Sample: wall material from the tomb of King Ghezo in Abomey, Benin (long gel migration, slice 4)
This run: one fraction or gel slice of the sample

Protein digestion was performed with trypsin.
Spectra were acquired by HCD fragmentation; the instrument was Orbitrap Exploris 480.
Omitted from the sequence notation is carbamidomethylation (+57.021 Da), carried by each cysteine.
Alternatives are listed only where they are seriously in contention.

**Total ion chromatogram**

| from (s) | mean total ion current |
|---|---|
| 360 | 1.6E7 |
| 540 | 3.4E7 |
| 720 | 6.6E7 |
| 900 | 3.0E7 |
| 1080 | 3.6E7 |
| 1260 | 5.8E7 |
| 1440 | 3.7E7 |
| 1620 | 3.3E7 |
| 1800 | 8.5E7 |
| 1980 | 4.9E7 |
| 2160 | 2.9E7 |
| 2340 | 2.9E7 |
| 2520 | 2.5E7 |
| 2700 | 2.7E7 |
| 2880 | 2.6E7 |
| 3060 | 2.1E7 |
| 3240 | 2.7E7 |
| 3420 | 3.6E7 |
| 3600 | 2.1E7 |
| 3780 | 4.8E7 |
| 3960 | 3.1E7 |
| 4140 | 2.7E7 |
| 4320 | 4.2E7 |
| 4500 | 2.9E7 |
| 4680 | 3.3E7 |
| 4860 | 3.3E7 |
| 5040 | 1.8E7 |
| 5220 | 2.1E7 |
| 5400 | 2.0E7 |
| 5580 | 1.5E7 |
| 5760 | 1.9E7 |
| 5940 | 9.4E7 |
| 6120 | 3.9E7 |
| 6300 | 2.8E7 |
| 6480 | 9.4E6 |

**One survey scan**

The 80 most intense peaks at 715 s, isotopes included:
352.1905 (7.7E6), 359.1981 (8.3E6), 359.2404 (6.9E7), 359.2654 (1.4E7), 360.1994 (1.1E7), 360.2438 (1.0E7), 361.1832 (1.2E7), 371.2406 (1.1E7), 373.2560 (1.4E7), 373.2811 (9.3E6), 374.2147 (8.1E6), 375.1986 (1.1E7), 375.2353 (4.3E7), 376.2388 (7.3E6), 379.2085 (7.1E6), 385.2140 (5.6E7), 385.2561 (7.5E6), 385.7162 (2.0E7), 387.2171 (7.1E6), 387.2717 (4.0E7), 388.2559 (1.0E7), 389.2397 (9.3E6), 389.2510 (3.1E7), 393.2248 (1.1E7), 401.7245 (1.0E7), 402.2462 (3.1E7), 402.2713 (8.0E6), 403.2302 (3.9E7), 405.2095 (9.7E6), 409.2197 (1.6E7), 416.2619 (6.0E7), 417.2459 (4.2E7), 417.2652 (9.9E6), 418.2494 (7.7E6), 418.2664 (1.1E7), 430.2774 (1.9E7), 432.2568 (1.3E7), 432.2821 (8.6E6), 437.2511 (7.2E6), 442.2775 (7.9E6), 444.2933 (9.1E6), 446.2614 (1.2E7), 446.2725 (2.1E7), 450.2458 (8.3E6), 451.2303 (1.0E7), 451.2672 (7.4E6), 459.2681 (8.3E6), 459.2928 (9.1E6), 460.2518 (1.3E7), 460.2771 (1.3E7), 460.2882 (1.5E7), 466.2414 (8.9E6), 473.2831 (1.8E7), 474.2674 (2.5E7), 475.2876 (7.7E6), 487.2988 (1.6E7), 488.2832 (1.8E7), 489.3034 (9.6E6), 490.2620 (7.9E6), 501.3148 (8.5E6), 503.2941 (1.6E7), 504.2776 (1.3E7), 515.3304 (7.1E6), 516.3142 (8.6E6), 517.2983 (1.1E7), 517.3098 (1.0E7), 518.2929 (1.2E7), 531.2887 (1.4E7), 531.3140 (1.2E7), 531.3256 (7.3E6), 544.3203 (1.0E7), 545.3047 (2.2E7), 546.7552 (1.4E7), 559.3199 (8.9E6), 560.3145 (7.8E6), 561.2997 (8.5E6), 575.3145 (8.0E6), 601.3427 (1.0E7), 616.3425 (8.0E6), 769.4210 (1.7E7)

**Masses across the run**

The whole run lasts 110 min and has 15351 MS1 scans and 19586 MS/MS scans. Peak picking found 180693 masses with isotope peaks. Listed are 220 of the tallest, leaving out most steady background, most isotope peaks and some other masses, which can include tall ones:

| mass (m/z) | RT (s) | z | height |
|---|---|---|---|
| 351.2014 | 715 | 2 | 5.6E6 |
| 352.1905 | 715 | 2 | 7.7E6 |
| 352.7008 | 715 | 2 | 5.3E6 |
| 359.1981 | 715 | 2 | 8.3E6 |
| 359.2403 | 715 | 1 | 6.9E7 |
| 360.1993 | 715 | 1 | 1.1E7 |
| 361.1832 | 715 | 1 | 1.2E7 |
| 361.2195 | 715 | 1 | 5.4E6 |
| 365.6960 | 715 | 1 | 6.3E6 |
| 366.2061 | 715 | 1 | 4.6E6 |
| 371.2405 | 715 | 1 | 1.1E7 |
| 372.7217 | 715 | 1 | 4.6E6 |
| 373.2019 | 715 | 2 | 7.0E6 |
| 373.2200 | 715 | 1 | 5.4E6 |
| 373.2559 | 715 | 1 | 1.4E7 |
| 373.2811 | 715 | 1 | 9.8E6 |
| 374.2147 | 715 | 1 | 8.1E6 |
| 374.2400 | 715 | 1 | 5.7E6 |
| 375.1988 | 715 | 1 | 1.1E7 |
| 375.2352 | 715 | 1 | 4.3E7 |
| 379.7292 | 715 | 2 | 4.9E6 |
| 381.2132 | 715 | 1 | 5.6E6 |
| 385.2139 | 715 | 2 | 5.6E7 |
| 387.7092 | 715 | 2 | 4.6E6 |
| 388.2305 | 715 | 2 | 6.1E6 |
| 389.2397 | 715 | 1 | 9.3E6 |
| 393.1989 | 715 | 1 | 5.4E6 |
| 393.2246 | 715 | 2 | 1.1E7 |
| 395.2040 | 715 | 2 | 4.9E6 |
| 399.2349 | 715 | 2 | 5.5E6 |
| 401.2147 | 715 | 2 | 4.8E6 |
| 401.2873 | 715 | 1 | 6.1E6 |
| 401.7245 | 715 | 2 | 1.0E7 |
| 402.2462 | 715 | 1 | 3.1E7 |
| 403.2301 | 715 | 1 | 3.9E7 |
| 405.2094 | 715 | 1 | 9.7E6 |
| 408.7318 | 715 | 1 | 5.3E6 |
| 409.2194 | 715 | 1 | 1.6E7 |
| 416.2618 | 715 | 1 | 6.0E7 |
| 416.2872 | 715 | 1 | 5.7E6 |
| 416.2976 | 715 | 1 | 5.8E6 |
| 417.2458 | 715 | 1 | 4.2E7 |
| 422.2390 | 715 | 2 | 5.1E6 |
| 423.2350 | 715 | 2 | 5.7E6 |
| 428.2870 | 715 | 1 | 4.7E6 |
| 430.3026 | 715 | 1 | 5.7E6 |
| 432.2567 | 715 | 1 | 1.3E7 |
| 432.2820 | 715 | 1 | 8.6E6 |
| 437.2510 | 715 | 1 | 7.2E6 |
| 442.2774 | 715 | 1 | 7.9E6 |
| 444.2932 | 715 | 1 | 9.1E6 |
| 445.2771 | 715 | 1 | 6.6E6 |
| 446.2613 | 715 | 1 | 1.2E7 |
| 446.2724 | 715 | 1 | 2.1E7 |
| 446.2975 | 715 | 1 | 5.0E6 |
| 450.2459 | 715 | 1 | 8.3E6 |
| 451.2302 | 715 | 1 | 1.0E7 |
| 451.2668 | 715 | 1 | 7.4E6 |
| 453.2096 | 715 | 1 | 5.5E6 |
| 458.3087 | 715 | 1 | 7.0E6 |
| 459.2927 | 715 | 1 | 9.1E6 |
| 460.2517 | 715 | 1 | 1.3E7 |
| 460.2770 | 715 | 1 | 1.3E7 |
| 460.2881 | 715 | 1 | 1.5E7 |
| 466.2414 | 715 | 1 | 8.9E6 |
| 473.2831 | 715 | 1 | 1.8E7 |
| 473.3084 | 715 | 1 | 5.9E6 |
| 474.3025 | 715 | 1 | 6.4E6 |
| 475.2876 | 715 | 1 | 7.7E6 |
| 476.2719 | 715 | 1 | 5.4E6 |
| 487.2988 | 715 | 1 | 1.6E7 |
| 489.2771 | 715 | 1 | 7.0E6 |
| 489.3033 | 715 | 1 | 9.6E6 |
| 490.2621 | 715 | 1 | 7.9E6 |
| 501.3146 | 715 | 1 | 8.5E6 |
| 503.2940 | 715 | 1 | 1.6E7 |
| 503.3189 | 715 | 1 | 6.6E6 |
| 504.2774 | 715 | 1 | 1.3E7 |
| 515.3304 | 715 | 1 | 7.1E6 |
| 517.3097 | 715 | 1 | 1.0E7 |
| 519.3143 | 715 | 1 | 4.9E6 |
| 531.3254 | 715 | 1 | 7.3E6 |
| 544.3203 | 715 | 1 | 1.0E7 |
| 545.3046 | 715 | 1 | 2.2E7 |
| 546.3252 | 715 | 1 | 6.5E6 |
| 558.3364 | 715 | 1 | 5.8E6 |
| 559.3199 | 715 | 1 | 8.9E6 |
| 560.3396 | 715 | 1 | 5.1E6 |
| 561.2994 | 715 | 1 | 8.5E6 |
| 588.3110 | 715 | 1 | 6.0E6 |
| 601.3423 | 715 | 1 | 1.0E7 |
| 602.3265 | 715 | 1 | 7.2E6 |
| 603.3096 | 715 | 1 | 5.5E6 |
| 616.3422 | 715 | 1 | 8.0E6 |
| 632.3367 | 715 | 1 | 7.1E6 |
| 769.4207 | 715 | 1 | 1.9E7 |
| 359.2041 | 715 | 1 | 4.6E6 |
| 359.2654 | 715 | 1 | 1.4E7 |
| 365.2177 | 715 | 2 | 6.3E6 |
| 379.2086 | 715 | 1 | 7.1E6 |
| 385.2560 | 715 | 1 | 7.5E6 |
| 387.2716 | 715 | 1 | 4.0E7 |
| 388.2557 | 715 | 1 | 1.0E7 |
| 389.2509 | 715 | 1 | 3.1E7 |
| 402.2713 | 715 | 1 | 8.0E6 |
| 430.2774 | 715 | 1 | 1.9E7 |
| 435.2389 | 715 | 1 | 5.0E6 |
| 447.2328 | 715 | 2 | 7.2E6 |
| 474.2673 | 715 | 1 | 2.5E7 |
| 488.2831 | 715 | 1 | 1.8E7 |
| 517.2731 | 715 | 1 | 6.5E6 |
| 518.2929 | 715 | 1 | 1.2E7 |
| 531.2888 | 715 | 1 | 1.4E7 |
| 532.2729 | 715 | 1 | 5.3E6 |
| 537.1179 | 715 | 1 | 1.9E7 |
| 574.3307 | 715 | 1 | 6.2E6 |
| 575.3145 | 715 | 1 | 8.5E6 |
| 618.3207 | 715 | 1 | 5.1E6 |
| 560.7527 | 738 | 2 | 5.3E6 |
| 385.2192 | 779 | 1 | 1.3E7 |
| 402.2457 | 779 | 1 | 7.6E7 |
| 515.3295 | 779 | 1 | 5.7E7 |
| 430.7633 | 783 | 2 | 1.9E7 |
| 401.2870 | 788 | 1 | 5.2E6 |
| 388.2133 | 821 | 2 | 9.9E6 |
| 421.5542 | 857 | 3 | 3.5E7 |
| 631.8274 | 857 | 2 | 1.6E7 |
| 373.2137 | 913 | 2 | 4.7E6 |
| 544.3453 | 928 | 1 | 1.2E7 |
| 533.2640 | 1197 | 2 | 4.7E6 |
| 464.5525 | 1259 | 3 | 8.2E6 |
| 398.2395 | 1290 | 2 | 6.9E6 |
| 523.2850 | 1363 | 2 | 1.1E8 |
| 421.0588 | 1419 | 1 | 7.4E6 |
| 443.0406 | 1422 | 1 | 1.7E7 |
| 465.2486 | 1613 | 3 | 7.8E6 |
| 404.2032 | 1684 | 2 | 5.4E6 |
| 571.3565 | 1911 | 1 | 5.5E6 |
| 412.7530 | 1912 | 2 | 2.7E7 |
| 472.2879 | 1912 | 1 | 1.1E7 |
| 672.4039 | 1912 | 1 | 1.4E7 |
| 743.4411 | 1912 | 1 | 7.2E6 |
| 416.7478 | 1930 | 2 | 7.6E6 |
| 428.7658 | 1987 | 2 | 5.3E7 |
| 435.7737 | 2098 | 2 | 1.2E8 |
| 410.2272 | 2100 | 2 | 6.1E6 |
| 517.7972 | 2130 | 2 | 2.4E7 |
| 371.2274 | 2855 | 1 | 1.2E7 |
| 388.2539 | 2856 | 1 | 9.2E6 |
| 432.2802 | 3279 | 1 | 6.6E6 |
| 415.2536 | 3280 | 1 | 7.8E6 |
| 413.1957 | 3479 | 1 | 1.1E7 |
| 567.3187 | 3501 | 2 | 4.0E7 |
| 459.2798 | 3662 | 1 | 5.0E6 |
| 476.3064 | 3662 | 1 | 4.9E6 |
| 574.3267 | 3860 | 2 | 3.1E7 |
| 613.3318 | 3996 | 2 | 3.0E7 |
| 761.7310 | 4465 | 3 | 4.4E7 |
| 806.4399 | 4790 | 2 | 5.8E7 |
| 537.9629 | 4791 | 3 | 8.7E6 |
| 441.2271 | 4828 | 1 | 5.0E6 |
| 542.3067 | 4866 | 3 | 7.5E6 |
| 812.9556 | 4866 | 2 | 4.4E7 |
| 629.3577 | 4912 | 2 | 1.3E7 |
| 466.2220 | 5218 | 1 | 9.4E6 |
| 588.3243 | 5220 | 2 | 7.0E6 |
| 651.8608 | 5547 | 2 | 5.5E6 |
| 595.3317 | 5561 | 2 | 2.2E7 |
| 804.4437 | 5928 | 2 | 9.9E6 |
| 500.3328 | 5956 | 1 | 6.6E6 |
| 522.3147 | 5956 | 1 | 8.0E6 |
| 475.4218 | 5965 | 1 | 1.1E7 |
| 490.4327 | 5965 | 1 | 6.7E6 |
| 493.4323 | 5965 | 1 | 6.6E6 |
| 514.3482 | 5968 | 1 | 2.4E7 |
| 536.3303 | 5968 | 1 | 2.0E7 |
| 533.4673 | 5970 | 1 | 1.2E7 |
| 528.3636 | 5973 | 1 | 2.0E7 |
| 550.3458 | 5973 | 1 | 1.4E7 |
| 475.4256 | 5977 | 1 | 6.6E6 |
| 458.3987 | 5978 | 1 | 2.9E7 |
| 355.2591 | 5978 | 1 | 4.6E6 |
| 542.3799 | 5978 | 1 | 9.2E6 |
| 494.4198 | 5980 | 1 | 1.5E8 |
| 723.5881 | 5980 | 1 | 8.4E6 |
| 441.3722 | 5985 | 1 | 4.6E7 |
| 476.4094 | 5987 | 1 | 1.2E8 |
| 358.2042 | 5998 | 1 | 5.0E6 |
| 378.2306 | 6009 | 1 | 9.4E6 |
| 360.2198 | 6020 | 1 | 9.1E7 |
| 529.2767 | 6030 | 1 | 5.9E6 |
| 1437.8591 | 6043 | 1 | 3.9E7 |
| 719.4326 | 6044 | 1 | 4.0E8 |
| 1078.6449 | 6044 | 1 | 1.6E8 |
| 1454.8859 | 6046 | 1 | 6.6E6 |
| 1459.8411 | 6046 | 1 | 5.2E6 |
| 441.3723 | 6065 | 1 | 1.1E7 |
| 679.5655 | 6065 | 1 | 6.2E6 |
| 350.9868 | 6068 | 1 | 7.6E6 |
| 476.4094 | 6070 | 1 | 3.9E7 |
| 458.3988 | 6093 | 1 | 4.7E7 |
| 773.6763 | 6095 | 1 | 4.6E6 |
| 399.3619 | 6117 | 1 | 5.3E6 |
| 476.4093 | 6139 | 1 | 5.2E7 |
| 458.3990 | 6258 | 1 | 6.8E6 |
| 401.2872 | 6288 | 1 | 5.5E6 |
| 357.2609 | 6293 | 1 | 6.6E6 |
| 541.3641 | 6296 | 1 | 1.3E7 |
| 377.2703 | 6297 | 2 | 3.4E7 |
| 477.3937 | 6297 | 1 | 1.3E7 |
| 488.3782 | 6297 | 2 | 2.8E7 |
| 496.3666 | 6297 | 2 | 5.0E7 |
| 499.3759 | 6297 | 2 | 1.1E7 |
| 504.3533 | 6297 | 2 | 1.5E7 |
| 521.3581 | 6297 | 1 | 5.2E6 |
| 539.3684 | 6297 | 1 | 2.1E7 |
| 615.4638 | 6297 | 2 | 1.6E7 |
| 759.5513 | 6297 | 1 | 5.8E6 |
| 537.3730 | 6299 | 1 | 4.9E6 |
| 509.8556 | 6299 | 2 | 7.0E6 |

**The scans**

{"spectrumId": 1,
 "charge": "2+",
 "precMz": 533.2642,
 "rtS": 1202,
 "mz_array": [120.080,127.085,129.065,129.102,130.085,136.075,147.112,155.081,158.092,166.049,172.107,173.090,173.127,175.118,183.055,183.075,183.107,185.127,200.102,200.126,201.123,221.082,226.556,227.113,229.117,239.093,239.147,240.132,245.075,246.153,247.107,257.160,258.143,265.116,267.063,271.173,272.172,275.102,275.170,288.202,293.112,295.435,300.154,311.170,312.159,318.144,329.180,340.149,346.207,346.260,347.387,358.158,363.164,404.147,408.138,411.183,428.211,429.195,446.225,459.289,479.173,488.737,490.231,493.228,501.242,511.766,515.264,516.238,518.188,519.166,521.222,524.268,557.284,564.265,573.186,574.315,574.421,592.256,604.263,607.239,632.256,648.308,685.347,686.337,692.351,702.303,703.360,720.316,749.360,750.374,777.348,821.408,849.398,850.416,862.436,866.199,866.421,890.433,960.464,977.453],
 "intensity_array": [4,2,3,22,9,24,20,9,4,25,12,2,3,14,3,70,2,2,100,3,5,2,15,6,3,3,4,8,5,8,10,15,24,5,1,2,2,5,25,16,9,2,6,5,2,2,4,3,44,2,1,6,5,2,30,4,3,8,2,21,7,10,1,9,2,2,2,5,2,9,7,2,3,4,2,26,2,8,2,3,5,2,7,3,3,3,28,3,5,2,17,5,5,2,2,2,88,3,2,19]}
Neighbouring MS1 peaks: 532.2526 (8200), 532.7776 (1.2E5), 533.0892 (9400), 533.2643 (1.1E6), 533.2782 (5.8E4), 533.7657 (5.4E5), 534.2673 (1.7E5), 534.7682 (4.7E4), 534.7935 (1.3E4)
Fragment matches: 200.10 = b2 | 866.42 = y7 | 183.08 = b2-NH3 | 346.21 = y3 | 408.14 = int YED | 703.36 = y6 | 574.32 = y5 | 275.17 = y2 | 136.08 = immonium Y | 258.14 = y2-NH3 | 129.10 = y1-H2O | 459.29 = y4 | 147.11 = y1 | 977.45 = y8-NH3 | 257.16 = y2-H2O | 172.11 = a2 | 488.74 = y8-H2O^2+ | 130.09 = y1-NH3 | 293.11 = int YE | 429.20 = int EDIA | 685.35 = y6-H2O | 521.22 = int YEDI | 300.15 = int DIA | 358.16 = int EDI | 245.08 = int ED | 849.40 = y7-NH3 | 275.10 = int YE-H2O | 265.12 = int YE-CO | 201.12 = int DI-CO | 363.16 = b3 | 329.18 = y3-NH3 | 686.34 = y6-NH3 | 229.12 = int DI | 702.30 = b6-H2O | 720.32 = b6 | 428.21 = int DIAQ | 607.24 = b5 | 340.15 = int EDI-H2O | 185.13 = int IA
Proposed peptide: AQYEDIAQK, almost certain

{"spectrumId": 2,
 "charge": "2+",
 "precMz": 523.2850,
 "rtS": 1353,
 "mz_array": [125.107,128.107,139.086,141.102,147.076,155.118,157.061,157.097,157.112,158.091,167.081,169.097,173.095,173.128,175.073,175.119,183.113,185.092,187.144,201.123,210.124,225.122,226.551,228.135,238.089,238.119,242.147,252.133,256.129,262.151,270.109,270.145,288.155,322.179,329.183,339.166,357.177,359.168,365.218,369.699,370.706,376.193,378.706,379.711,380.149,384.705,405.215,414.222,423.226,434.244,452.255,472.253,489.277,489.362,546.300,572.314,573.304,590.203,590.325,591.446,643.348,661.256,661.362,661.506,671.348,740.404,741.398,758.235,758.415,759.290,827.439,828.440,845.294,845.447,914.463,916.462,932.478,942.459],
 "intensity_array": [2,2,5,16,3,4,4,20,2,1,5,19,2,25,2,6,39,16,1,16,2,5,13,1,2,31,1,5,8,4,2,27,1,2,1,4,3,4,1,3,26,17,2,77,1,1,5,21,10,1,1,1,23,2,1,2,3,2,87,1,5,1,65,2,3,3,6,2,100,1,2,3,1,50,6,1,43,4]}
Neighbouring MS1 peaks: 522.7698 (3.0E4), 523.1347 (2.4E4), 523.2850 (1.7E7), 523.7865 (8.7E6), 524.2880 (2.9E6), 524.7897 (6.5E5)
Fragment matches: 758.42 = y7 | 590.33 = y5 | 379.71 = y7^2+ | 661.36 = y6 | 845.45 = y8 | 932.48 = y9 | 183.11 = b2-H2O | 238.12 = int SPA-H2O | 270.15 = b3-H2O | 370.71 = y7-H2O^2+ | 173.13 = a2 | 489.28 = y4 | 414.22 = y8-H2O^2+ | 157.10 = int SP-CO | 169.10 = int PA | 376.19 = y3 | 185.09 = int SP | 141.10 = int PA-CO | 201.12 = b2 | 423.23 = y8^2+ | 256.13 = int SPA | 175.12 = y1 | 914.46 = y9-H2O | 167.08 = int SP-H2O | 643.35 = y6-H2O | 359.17 = y3-NH3 | 262.15 = y2 | 157.06 = int SS-H2O | 740.40 = y7-H2O | 147.08 = int SS-CO | 357.18 = int SPAT | 573.30 = y5-NH3 | 322.18 = y6-H2O^2+ | 827.44 = y8-H2O | 572.31 = y5-H2O | 175.07 = int SS | 288.16 = b3 | 472.25 = y4-NH3 | 329.18 = int TLN | 228.14 = int LN | 158.09 = y1-NH3
Proposed peptide: LSSPATLNSR, almost certain

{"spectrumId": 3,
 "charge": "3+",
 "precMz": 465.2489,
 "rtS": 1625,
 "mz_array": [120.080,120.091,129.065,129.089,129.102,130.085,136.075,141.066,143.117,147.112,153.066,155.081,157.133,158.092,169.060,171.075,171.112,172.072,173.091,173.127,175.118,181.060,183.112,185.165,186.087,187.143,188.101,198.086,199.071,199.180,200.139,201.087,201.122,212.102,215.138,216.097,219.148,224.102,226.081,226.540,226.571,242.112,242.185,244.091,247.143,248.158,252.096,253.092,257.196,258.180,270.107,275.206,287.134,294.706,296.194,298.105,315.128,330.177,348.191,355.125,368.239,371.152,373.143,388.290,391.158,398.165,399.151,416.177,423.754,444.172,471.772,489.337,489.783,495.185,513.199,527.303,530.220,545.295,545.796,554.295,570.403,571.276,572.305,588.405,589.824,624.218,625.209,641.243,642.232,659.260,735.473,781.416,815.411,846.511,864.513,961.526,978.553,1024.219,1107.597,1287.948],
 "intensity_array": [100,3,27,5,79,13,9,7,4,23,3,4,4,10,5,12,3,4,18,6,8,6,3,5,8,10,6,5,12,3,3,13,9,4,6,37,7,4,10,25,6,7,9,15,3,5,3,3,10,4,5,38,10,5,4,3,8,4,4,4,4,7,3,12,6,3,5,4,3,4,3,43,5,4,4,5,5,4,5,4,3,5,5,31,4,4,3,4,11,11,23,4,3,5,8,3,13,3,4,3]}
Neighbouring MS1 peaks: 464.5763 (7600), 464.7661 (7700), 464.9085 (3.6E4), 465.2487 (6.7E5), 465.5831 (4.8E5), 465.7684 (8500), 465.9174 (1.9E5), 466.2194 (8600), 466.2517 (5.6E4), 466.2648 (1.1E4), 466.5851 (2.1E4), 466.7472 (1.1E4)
Fragment matches: 120.08 = immonium F | 129.10 = y1-H2O | 489.34 = y4 | 275.21 = y2 | 216.10 = b2 | 588.41 = y5 | 147.11 = y1 | 735.47 = y6 | 173.09 = int AE-CO | 244.09 = int EN | 978.55 = y8 | 201.09 = int AE | 130.09 = y1-NH3 | 199.07 = b2-NH3 | 388.29 = y3 | 642.23 = b6-NH3 | 659.26 = b6 | 226.08 = int EN-H2O | 287.13 = b3 | 187.14 = int TI-CO | 158.09 = int NA-CO | 257.20 = y2-H2O | 242.19 = int IK | 201.12 = int VT | 315.13 = int NAE | 186.09 = int NA | 864.51 = y7 | 219.15 = int FV-CO | 391.16 = int NEF | 173.13 = int VT-CO | 188.10 = a2 | 215.14 = int TI | 294.71 = y5^2+ | 270.11 = b3-NH3 | 399.15 = b4-NH3 | 489.78 = y8^2+ | 530.22 = b5 | 198.09 = b2-H2O | 846.51 = y7-H2O | 589.82 = y10^2+ | 1107.60 = y9 | 330.18 = int FVT-H2O | 545.30 = y9-H2O^2+ | 416.18 = b4 | 348.19 = int FVT | 368.24 = y6^2+ | 641.24 = b6-H2O | 258.18 = y2-NH3 | 444.17 = int AENE | 398.17 = b4-H2O | 961.53 = y8-NH3 | 423.75 = y7-H2O^2+ | 183.11 = int VT-H2O | 247.14 = int FV
Proposed peptide: TNAENEFVTIKK, almost certain

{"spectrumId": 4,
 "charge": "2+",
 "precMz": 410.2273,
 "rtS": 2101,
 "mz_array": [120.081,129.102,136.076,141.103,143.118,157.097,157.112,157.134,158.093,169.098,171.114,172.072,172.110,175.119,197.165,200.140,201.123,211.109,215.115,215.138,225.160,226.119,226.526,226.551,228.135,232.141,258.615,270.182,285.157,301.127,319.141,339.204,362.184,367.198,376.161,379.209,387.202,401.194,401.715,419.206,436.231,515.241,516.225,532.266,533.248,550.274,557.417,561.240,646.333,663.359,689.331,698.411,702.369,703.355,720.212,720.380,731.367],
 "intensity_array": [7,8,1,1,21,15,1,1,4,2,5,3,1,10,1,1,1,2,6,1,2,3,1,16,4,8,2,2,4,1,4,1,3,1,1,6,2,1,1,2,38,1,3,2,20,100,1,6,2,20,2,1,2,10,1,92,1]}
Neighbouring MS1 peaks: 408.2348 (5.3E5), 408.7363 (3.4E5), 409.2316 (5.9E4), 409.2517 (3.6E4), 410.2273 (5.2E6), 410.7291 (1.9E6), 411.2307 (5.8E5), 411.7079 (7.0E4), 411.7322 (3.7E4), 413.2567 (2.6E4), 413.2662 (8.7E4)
Fragment matches: 550.27 = y5 | 720.38 = y7 | 436.23 = y4 | 143.12 = int GI-CO | 533.25 = y5-NH3 | 663.36 = y6 | 157.10 = b2 | 175.12 = y1 | 703.36 = y7-NH3 | 129.10 = a2 | 232.14 = y2 | 120.08 = immonium F | 379.21 = y3 | 215.12 = y2-NH3 | 171.11 = int GI | 319.14 = int NGF | 158.09 = y1-NH3 | 228.14 = int IN | 285.16 = int GIN | 362.18 = y3-NH3 | 172.07 = int NG | 419.21 = y4-NH3 | 270.18 = b3 | 646.33 = y6-NH3 | 376.16 = int NGFG | 200.14 = int IN-CO | 367.20 = b4-NH3 | 401.72 = precursor-NH3^2+
Proposed peptide: VGINGFGR, almost certain

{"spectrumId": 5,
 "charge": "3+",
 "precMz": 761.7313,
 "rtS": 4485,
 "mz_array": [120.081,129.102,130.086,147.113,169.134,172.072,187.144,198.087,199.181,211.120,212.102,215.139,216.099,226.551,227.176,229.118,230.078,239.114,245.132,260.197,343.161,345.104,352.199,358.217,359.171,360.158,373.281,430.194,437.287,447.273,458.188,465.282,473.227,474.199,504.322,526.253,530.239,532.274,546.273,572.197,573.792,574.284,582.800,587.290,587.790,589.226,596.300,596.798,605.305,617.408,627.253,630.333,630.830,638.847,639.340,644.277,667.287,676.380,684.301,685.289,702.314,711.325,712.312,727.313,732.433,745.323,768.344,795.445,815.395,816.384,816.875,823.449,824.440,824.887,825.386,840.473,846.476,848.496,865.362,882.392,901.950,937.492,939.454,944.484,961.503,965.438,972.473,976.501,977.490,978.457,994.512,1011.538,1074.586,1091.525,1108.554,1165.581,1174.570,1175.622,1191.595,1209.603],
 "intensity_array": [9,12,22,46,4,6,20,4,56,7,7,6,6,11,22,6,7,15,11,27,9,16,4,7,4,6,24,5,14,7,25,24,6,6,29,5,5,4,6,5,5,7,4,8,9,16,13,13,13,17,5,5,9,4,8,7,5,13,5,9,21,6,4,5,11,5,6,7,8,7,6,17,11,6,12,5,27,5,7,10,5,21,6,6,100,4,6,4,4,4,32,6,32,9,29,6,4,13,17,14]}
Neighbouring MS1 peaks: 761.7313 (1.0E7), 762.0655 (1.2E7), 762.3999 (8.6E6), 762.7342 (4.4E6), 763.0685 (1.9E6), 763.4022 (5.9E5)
Fragment matches: 961.50 = y8 | 199.18 = a2 | 147.11 = y1 | 994.51 = b9 | 1074.59 = y9 | 504.32 = y4 | 1108.55 = b10 | 846.48 = y7 | 260.20 = y2 | 458.19 = int LDND | 373.28 = y3 | 465.28 = b4 | 130.09 = y1-NH3 | 227.18 = b2 | 937.49 = b8 | 187.14 = y3^2+ | 823.45 = b7 | 1191.60 = b11-H2O | 617.41 = y5 | 345.10 = int DND | 239.11 = int TH | 437.29 = a4 | 1209.60 = b11 | 596.80 = b11-H2O^2+ iso1 | 605.31 = b11^2+ | 596.30 = b11-H2O^2+ | 676.38 = b6 | 129.10 = y1-H2O | 825.39 = b15-NH3^2+ | 732.43 = y6 | 245.13 = int IM | 1091.53 = b10-NH3 | 343.16 = int LDN | 120.08 = immonium F | 644.28 = int PNFNGN | 211.12 = int TH-CO | 230.08 = int DN | 212.10 = int PN | 358.22 = int IML | 447.27 = b4-H2O | 474.20 = int NDIM | 229.12 = int LD | 360.16 = int DIM | 944.48 = y8-NH3 | 824.89 = b15-H2O^2+ | 216.10 = int NT | 172.07 = int NG | 546.27 = b10-NH3^2+ | 215.14 = int IT | 530.24 = int PNFNG | 198.09 = int NT-H2O | 359.17 = int PNF | 352.20 = int ITH | 977.49 = b9-NH3 | 976.50 = b9-H2O
Proposed peptide: IITHPNFNGNTLDNDIMLIK, almost certain

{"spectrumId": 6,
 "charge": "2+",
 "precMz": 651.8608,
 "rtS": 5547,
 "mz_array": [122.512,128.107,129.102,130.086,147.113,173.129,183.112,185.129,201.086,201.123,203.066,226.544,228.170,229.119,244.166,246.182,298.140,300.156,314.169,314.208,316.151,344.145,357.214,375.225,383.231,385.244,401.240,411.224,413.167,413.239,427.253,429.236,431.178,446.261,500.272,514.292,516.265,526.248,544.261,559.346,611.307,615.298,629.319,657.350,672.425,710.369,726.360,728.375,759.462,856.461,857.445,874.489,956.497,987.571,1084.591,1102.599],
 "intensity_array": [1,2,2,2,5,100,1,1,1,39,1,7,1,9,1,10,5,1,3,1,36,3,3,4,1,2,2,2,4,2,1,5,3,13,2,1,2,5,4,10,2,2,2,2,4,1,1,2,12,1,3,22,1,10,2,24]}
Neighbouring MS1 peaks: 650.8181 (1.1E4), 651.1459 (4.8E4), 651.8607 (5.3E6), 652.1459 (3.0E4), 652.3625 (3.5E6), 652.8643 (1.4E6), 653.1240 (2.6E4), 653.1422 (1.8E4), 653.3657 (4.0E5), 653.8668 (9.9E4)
Fragment matches: 173.13 = a2 | 201.12 = b2 | 316.15 = b3 | 1102.60 = y10 | 874.49 = y8 | 446.26 = y4 | 759.46 = y7 | 246.18 = y2 | 559.35 = y5 | 987.57 = y9 | 229.12 = int LD | 147.11 = y1 | 526.25 = b5-H2O | 429.24 = b4 | 298.14 = b3-H2O | 544.26 = b5 | 375.23 = y3 | 672.43 = y6 | 357.21 = y3-H2O | 344.15 = int DLD | 314.17 = int IAE | 431.18 = int DLDS | 411.22 = b4-H2O | 129.10 = y1-H2O | 1084.59 = y10-H2O | 385.24 = int SIIA | 401.24 = a4 | 130.09 = y1-NH3 | 516.27 = a5 | 413.24 = int IAEV | 300.16 = int AEV | 201.09 = int AE | 228.17 = y2-H2O | 314.21 = int SII | 185.13 = int IA | 183.11 = b2-H2O | 427.25 = int IIAE | 203.07 = int DS
Proposed peptide: SLDLDSIIAEVK, almost certain

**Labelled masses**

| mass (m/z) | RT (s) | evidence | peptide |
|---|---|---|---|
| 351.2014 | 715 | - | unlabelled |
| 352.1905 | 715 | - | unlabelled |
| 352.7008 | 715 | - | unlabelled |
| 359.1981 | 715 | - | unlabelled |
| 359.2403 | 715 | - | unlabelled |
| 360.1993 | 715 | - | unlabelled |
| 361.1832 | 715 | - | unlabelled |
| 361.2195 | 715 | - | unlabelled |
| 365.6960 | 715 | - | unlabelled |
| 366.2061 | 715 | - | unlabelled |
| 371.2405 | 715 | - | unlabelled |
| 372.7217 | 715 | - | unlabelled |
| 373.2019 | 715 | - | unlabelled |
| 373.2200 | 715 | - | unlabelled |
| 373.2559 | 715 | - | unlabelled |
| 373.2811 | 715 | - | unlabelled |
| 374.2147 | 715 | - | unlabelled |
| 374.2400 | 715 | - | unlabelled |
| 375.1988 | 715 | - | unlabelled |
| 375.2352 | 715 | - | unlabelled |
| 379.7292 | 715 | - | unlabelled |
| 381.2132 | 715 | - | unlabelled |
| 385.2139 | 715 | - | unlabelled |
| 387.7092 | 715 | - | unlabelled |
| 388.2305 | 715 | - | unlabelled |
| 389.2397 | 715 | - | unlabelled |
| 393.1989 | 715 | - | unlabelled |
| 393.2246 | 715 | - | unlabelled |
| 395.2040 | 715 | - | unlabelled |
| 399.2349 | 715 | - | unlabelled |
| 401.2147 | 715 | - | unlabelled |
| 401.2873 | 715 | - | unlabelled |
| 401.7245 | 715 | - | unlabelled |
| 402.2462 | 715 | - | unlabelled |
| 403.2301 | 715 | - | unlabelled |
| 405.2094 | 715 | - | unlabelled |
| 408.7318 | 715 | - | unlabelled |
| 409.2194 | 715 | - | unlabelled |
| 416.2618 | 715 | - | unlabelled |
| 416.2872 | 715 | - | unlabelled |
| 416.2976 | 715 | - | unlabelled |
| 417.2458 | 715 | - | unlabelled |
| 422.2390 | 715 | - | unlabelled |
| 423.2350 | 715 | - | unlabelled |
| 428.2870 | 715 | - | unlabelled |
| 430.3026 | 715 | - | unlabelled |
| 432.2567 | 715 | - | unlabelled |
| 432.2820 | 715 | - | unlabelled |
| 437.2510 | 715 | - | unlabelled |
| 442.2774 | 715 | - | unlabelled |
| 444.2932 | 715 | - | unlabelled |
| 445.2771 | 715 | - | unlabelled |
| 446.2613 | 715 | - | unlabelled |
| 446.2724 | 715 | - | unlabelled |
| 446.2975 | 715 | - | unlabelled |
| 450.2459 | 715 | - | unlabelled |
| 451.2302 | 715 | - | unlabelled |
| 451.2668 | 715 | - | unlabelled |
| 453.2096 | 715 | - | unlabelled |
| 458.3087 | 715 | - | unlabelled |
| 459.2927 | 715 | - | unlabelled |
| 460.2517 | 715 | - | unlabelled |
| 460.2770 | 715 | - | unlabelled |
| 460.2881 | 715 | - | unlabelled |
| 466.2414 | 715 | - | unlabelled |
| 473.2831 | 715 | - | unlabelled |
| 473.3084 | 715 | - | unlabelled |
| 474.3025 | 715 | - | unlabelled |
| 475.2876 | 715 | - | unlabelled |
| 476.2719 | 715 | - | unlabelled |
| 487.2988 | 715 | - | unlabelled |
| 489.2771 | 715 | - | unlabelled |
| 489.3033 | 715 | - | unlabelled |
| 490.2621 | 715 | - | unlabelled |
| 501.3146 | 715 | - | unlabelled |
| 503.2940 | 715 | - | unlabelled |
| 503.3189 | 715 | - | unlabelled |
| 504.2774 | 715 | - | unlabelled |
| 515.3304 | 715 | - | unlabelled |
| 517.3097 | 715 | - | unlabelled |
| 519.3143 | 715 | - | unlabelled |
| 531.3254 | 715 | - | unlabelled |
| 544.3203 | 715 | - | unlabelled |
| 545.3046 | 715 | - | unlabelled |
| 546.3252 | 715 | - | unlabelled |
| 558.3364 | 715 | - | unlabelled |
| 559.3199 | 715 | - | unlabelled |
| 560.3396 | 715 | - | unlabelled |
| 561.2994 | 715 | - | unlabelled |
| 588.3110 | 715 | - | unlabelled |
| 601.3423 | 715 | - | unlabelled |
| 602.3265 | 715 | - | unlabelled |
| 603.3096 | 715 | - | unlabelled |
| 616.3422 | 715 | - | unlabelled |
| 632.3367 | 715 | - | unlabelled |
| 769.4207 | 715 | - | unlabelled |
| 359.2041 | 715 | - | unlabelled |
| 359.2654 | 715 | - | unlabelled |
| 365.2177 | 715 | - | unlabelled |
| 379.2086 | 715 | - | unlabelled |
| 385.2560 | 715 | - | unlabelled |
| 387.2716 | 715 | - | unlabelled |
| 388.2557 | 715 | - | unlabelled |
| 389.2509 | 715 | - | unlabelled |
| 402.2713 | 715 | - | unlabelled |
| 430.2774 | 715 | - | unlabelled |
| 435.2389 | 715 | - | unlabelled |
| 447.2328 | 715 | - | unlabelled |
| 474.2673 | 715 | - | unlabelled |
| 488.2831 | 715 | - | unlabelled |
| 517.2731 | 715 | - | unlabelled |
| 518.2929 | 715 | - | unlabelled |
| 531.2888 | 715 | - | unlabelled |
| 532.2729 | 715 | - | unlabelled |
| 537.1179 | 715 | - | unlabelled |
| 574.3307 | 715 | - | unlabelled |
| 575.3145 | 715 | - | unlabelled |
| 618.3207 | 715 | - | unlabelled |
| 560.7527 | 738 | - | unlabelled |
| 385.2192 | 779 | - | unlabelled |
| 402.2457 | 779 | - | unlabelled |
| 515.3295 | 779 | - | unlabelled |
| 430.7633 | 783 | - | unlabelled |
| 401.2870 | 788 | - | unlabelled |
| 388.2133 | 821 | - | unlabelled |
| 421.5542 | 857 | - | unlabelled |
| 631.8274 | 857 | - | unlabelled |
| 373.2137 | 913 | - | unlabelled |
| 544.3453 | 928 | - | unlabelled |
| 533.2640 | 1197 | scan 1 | AQYEDIAQK |
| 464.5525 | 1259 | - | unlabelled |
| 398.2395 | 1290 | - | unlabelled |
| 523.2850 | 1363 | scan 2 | LSSPATLNSR |
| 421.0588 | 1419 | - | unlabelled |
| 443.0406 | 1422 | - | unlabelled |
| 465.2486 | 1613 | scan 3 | TNAENEFVTIKK |
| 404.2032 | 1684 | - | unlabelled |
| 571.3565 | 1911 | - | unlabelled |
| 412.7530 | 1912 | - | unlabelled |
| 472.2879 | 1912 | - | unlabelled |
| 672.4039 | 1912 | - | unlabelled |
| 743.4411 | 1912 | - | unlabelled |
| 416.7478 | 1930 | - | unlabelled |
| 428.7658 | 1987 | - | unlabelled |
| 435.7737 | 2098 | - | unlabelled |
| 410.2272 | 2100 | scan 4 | VGINGFGR |
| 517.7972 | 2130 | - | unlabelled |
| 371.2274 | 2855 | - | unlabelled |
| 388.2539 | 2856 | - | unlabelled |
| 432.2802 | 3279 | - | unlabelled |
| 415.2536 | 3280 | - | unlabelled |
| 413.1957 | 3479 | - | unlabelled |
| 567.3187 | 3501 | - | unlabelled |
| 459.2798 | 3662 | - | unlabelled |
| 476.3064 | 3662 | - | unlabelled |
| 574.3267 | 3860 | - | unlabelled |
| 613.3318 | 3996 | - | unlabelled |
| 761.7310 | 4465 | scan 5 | IITHPNFNGNTLDNDIMLIK |
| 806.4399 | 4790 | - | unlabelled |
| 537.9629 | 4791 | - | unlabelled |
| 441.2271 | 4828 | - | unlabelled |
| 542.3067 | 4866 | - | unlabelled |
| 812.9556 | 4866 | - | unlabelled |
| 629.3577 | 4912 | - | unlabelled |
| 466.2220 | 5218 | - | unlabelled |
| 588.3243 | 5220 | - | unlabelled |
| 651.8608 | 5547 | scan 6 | SLDLDSIIAEVK |
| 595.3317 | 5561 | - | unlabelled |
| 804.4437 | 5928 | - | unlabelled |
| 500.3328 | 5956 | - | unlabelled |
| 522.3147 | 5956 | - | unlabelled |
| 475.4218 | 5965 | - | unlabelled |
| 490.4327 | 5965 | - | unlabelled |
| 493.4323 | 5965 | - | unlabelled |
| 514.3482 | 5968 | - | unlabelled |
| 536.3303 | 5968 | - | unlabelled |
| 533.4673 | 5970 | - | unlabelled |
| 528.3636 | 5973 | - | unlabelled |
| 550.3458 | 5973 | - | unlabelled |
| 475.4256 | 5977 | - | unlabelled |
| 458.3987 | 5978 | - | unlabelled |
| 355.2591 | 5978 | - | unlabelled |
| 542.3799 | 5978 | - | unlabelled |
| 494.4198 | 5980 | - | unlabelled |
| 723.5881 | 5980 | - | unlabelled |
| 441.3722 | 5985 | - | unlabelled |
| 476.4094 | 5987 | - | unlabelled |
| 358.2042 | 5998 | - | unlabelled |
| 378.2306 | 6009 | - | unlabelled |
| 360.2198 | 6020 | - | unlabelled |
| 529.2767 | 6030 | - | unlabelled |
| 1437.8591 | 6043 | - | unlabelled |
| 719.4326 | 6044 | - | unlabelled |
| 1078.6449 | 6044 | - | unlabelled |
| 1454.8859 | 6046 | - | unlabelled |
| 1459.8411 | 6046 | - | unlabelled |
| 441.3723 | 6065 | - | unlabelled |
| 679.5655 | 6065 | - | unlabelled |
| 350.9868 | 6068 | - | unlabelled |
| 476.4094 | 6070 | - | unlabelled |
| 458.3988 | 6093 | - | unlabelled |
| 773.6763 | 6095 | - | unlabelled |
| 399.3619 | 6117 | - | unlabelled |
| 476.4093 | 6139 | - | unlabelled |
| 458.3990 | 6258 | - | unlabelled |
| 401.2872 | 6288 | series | probably an ethoxylated polymer, one of a series with steps of C2H4O |
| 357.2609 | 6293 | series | probably an ethoxylated polymer, one of a series with steps of C2H4O |
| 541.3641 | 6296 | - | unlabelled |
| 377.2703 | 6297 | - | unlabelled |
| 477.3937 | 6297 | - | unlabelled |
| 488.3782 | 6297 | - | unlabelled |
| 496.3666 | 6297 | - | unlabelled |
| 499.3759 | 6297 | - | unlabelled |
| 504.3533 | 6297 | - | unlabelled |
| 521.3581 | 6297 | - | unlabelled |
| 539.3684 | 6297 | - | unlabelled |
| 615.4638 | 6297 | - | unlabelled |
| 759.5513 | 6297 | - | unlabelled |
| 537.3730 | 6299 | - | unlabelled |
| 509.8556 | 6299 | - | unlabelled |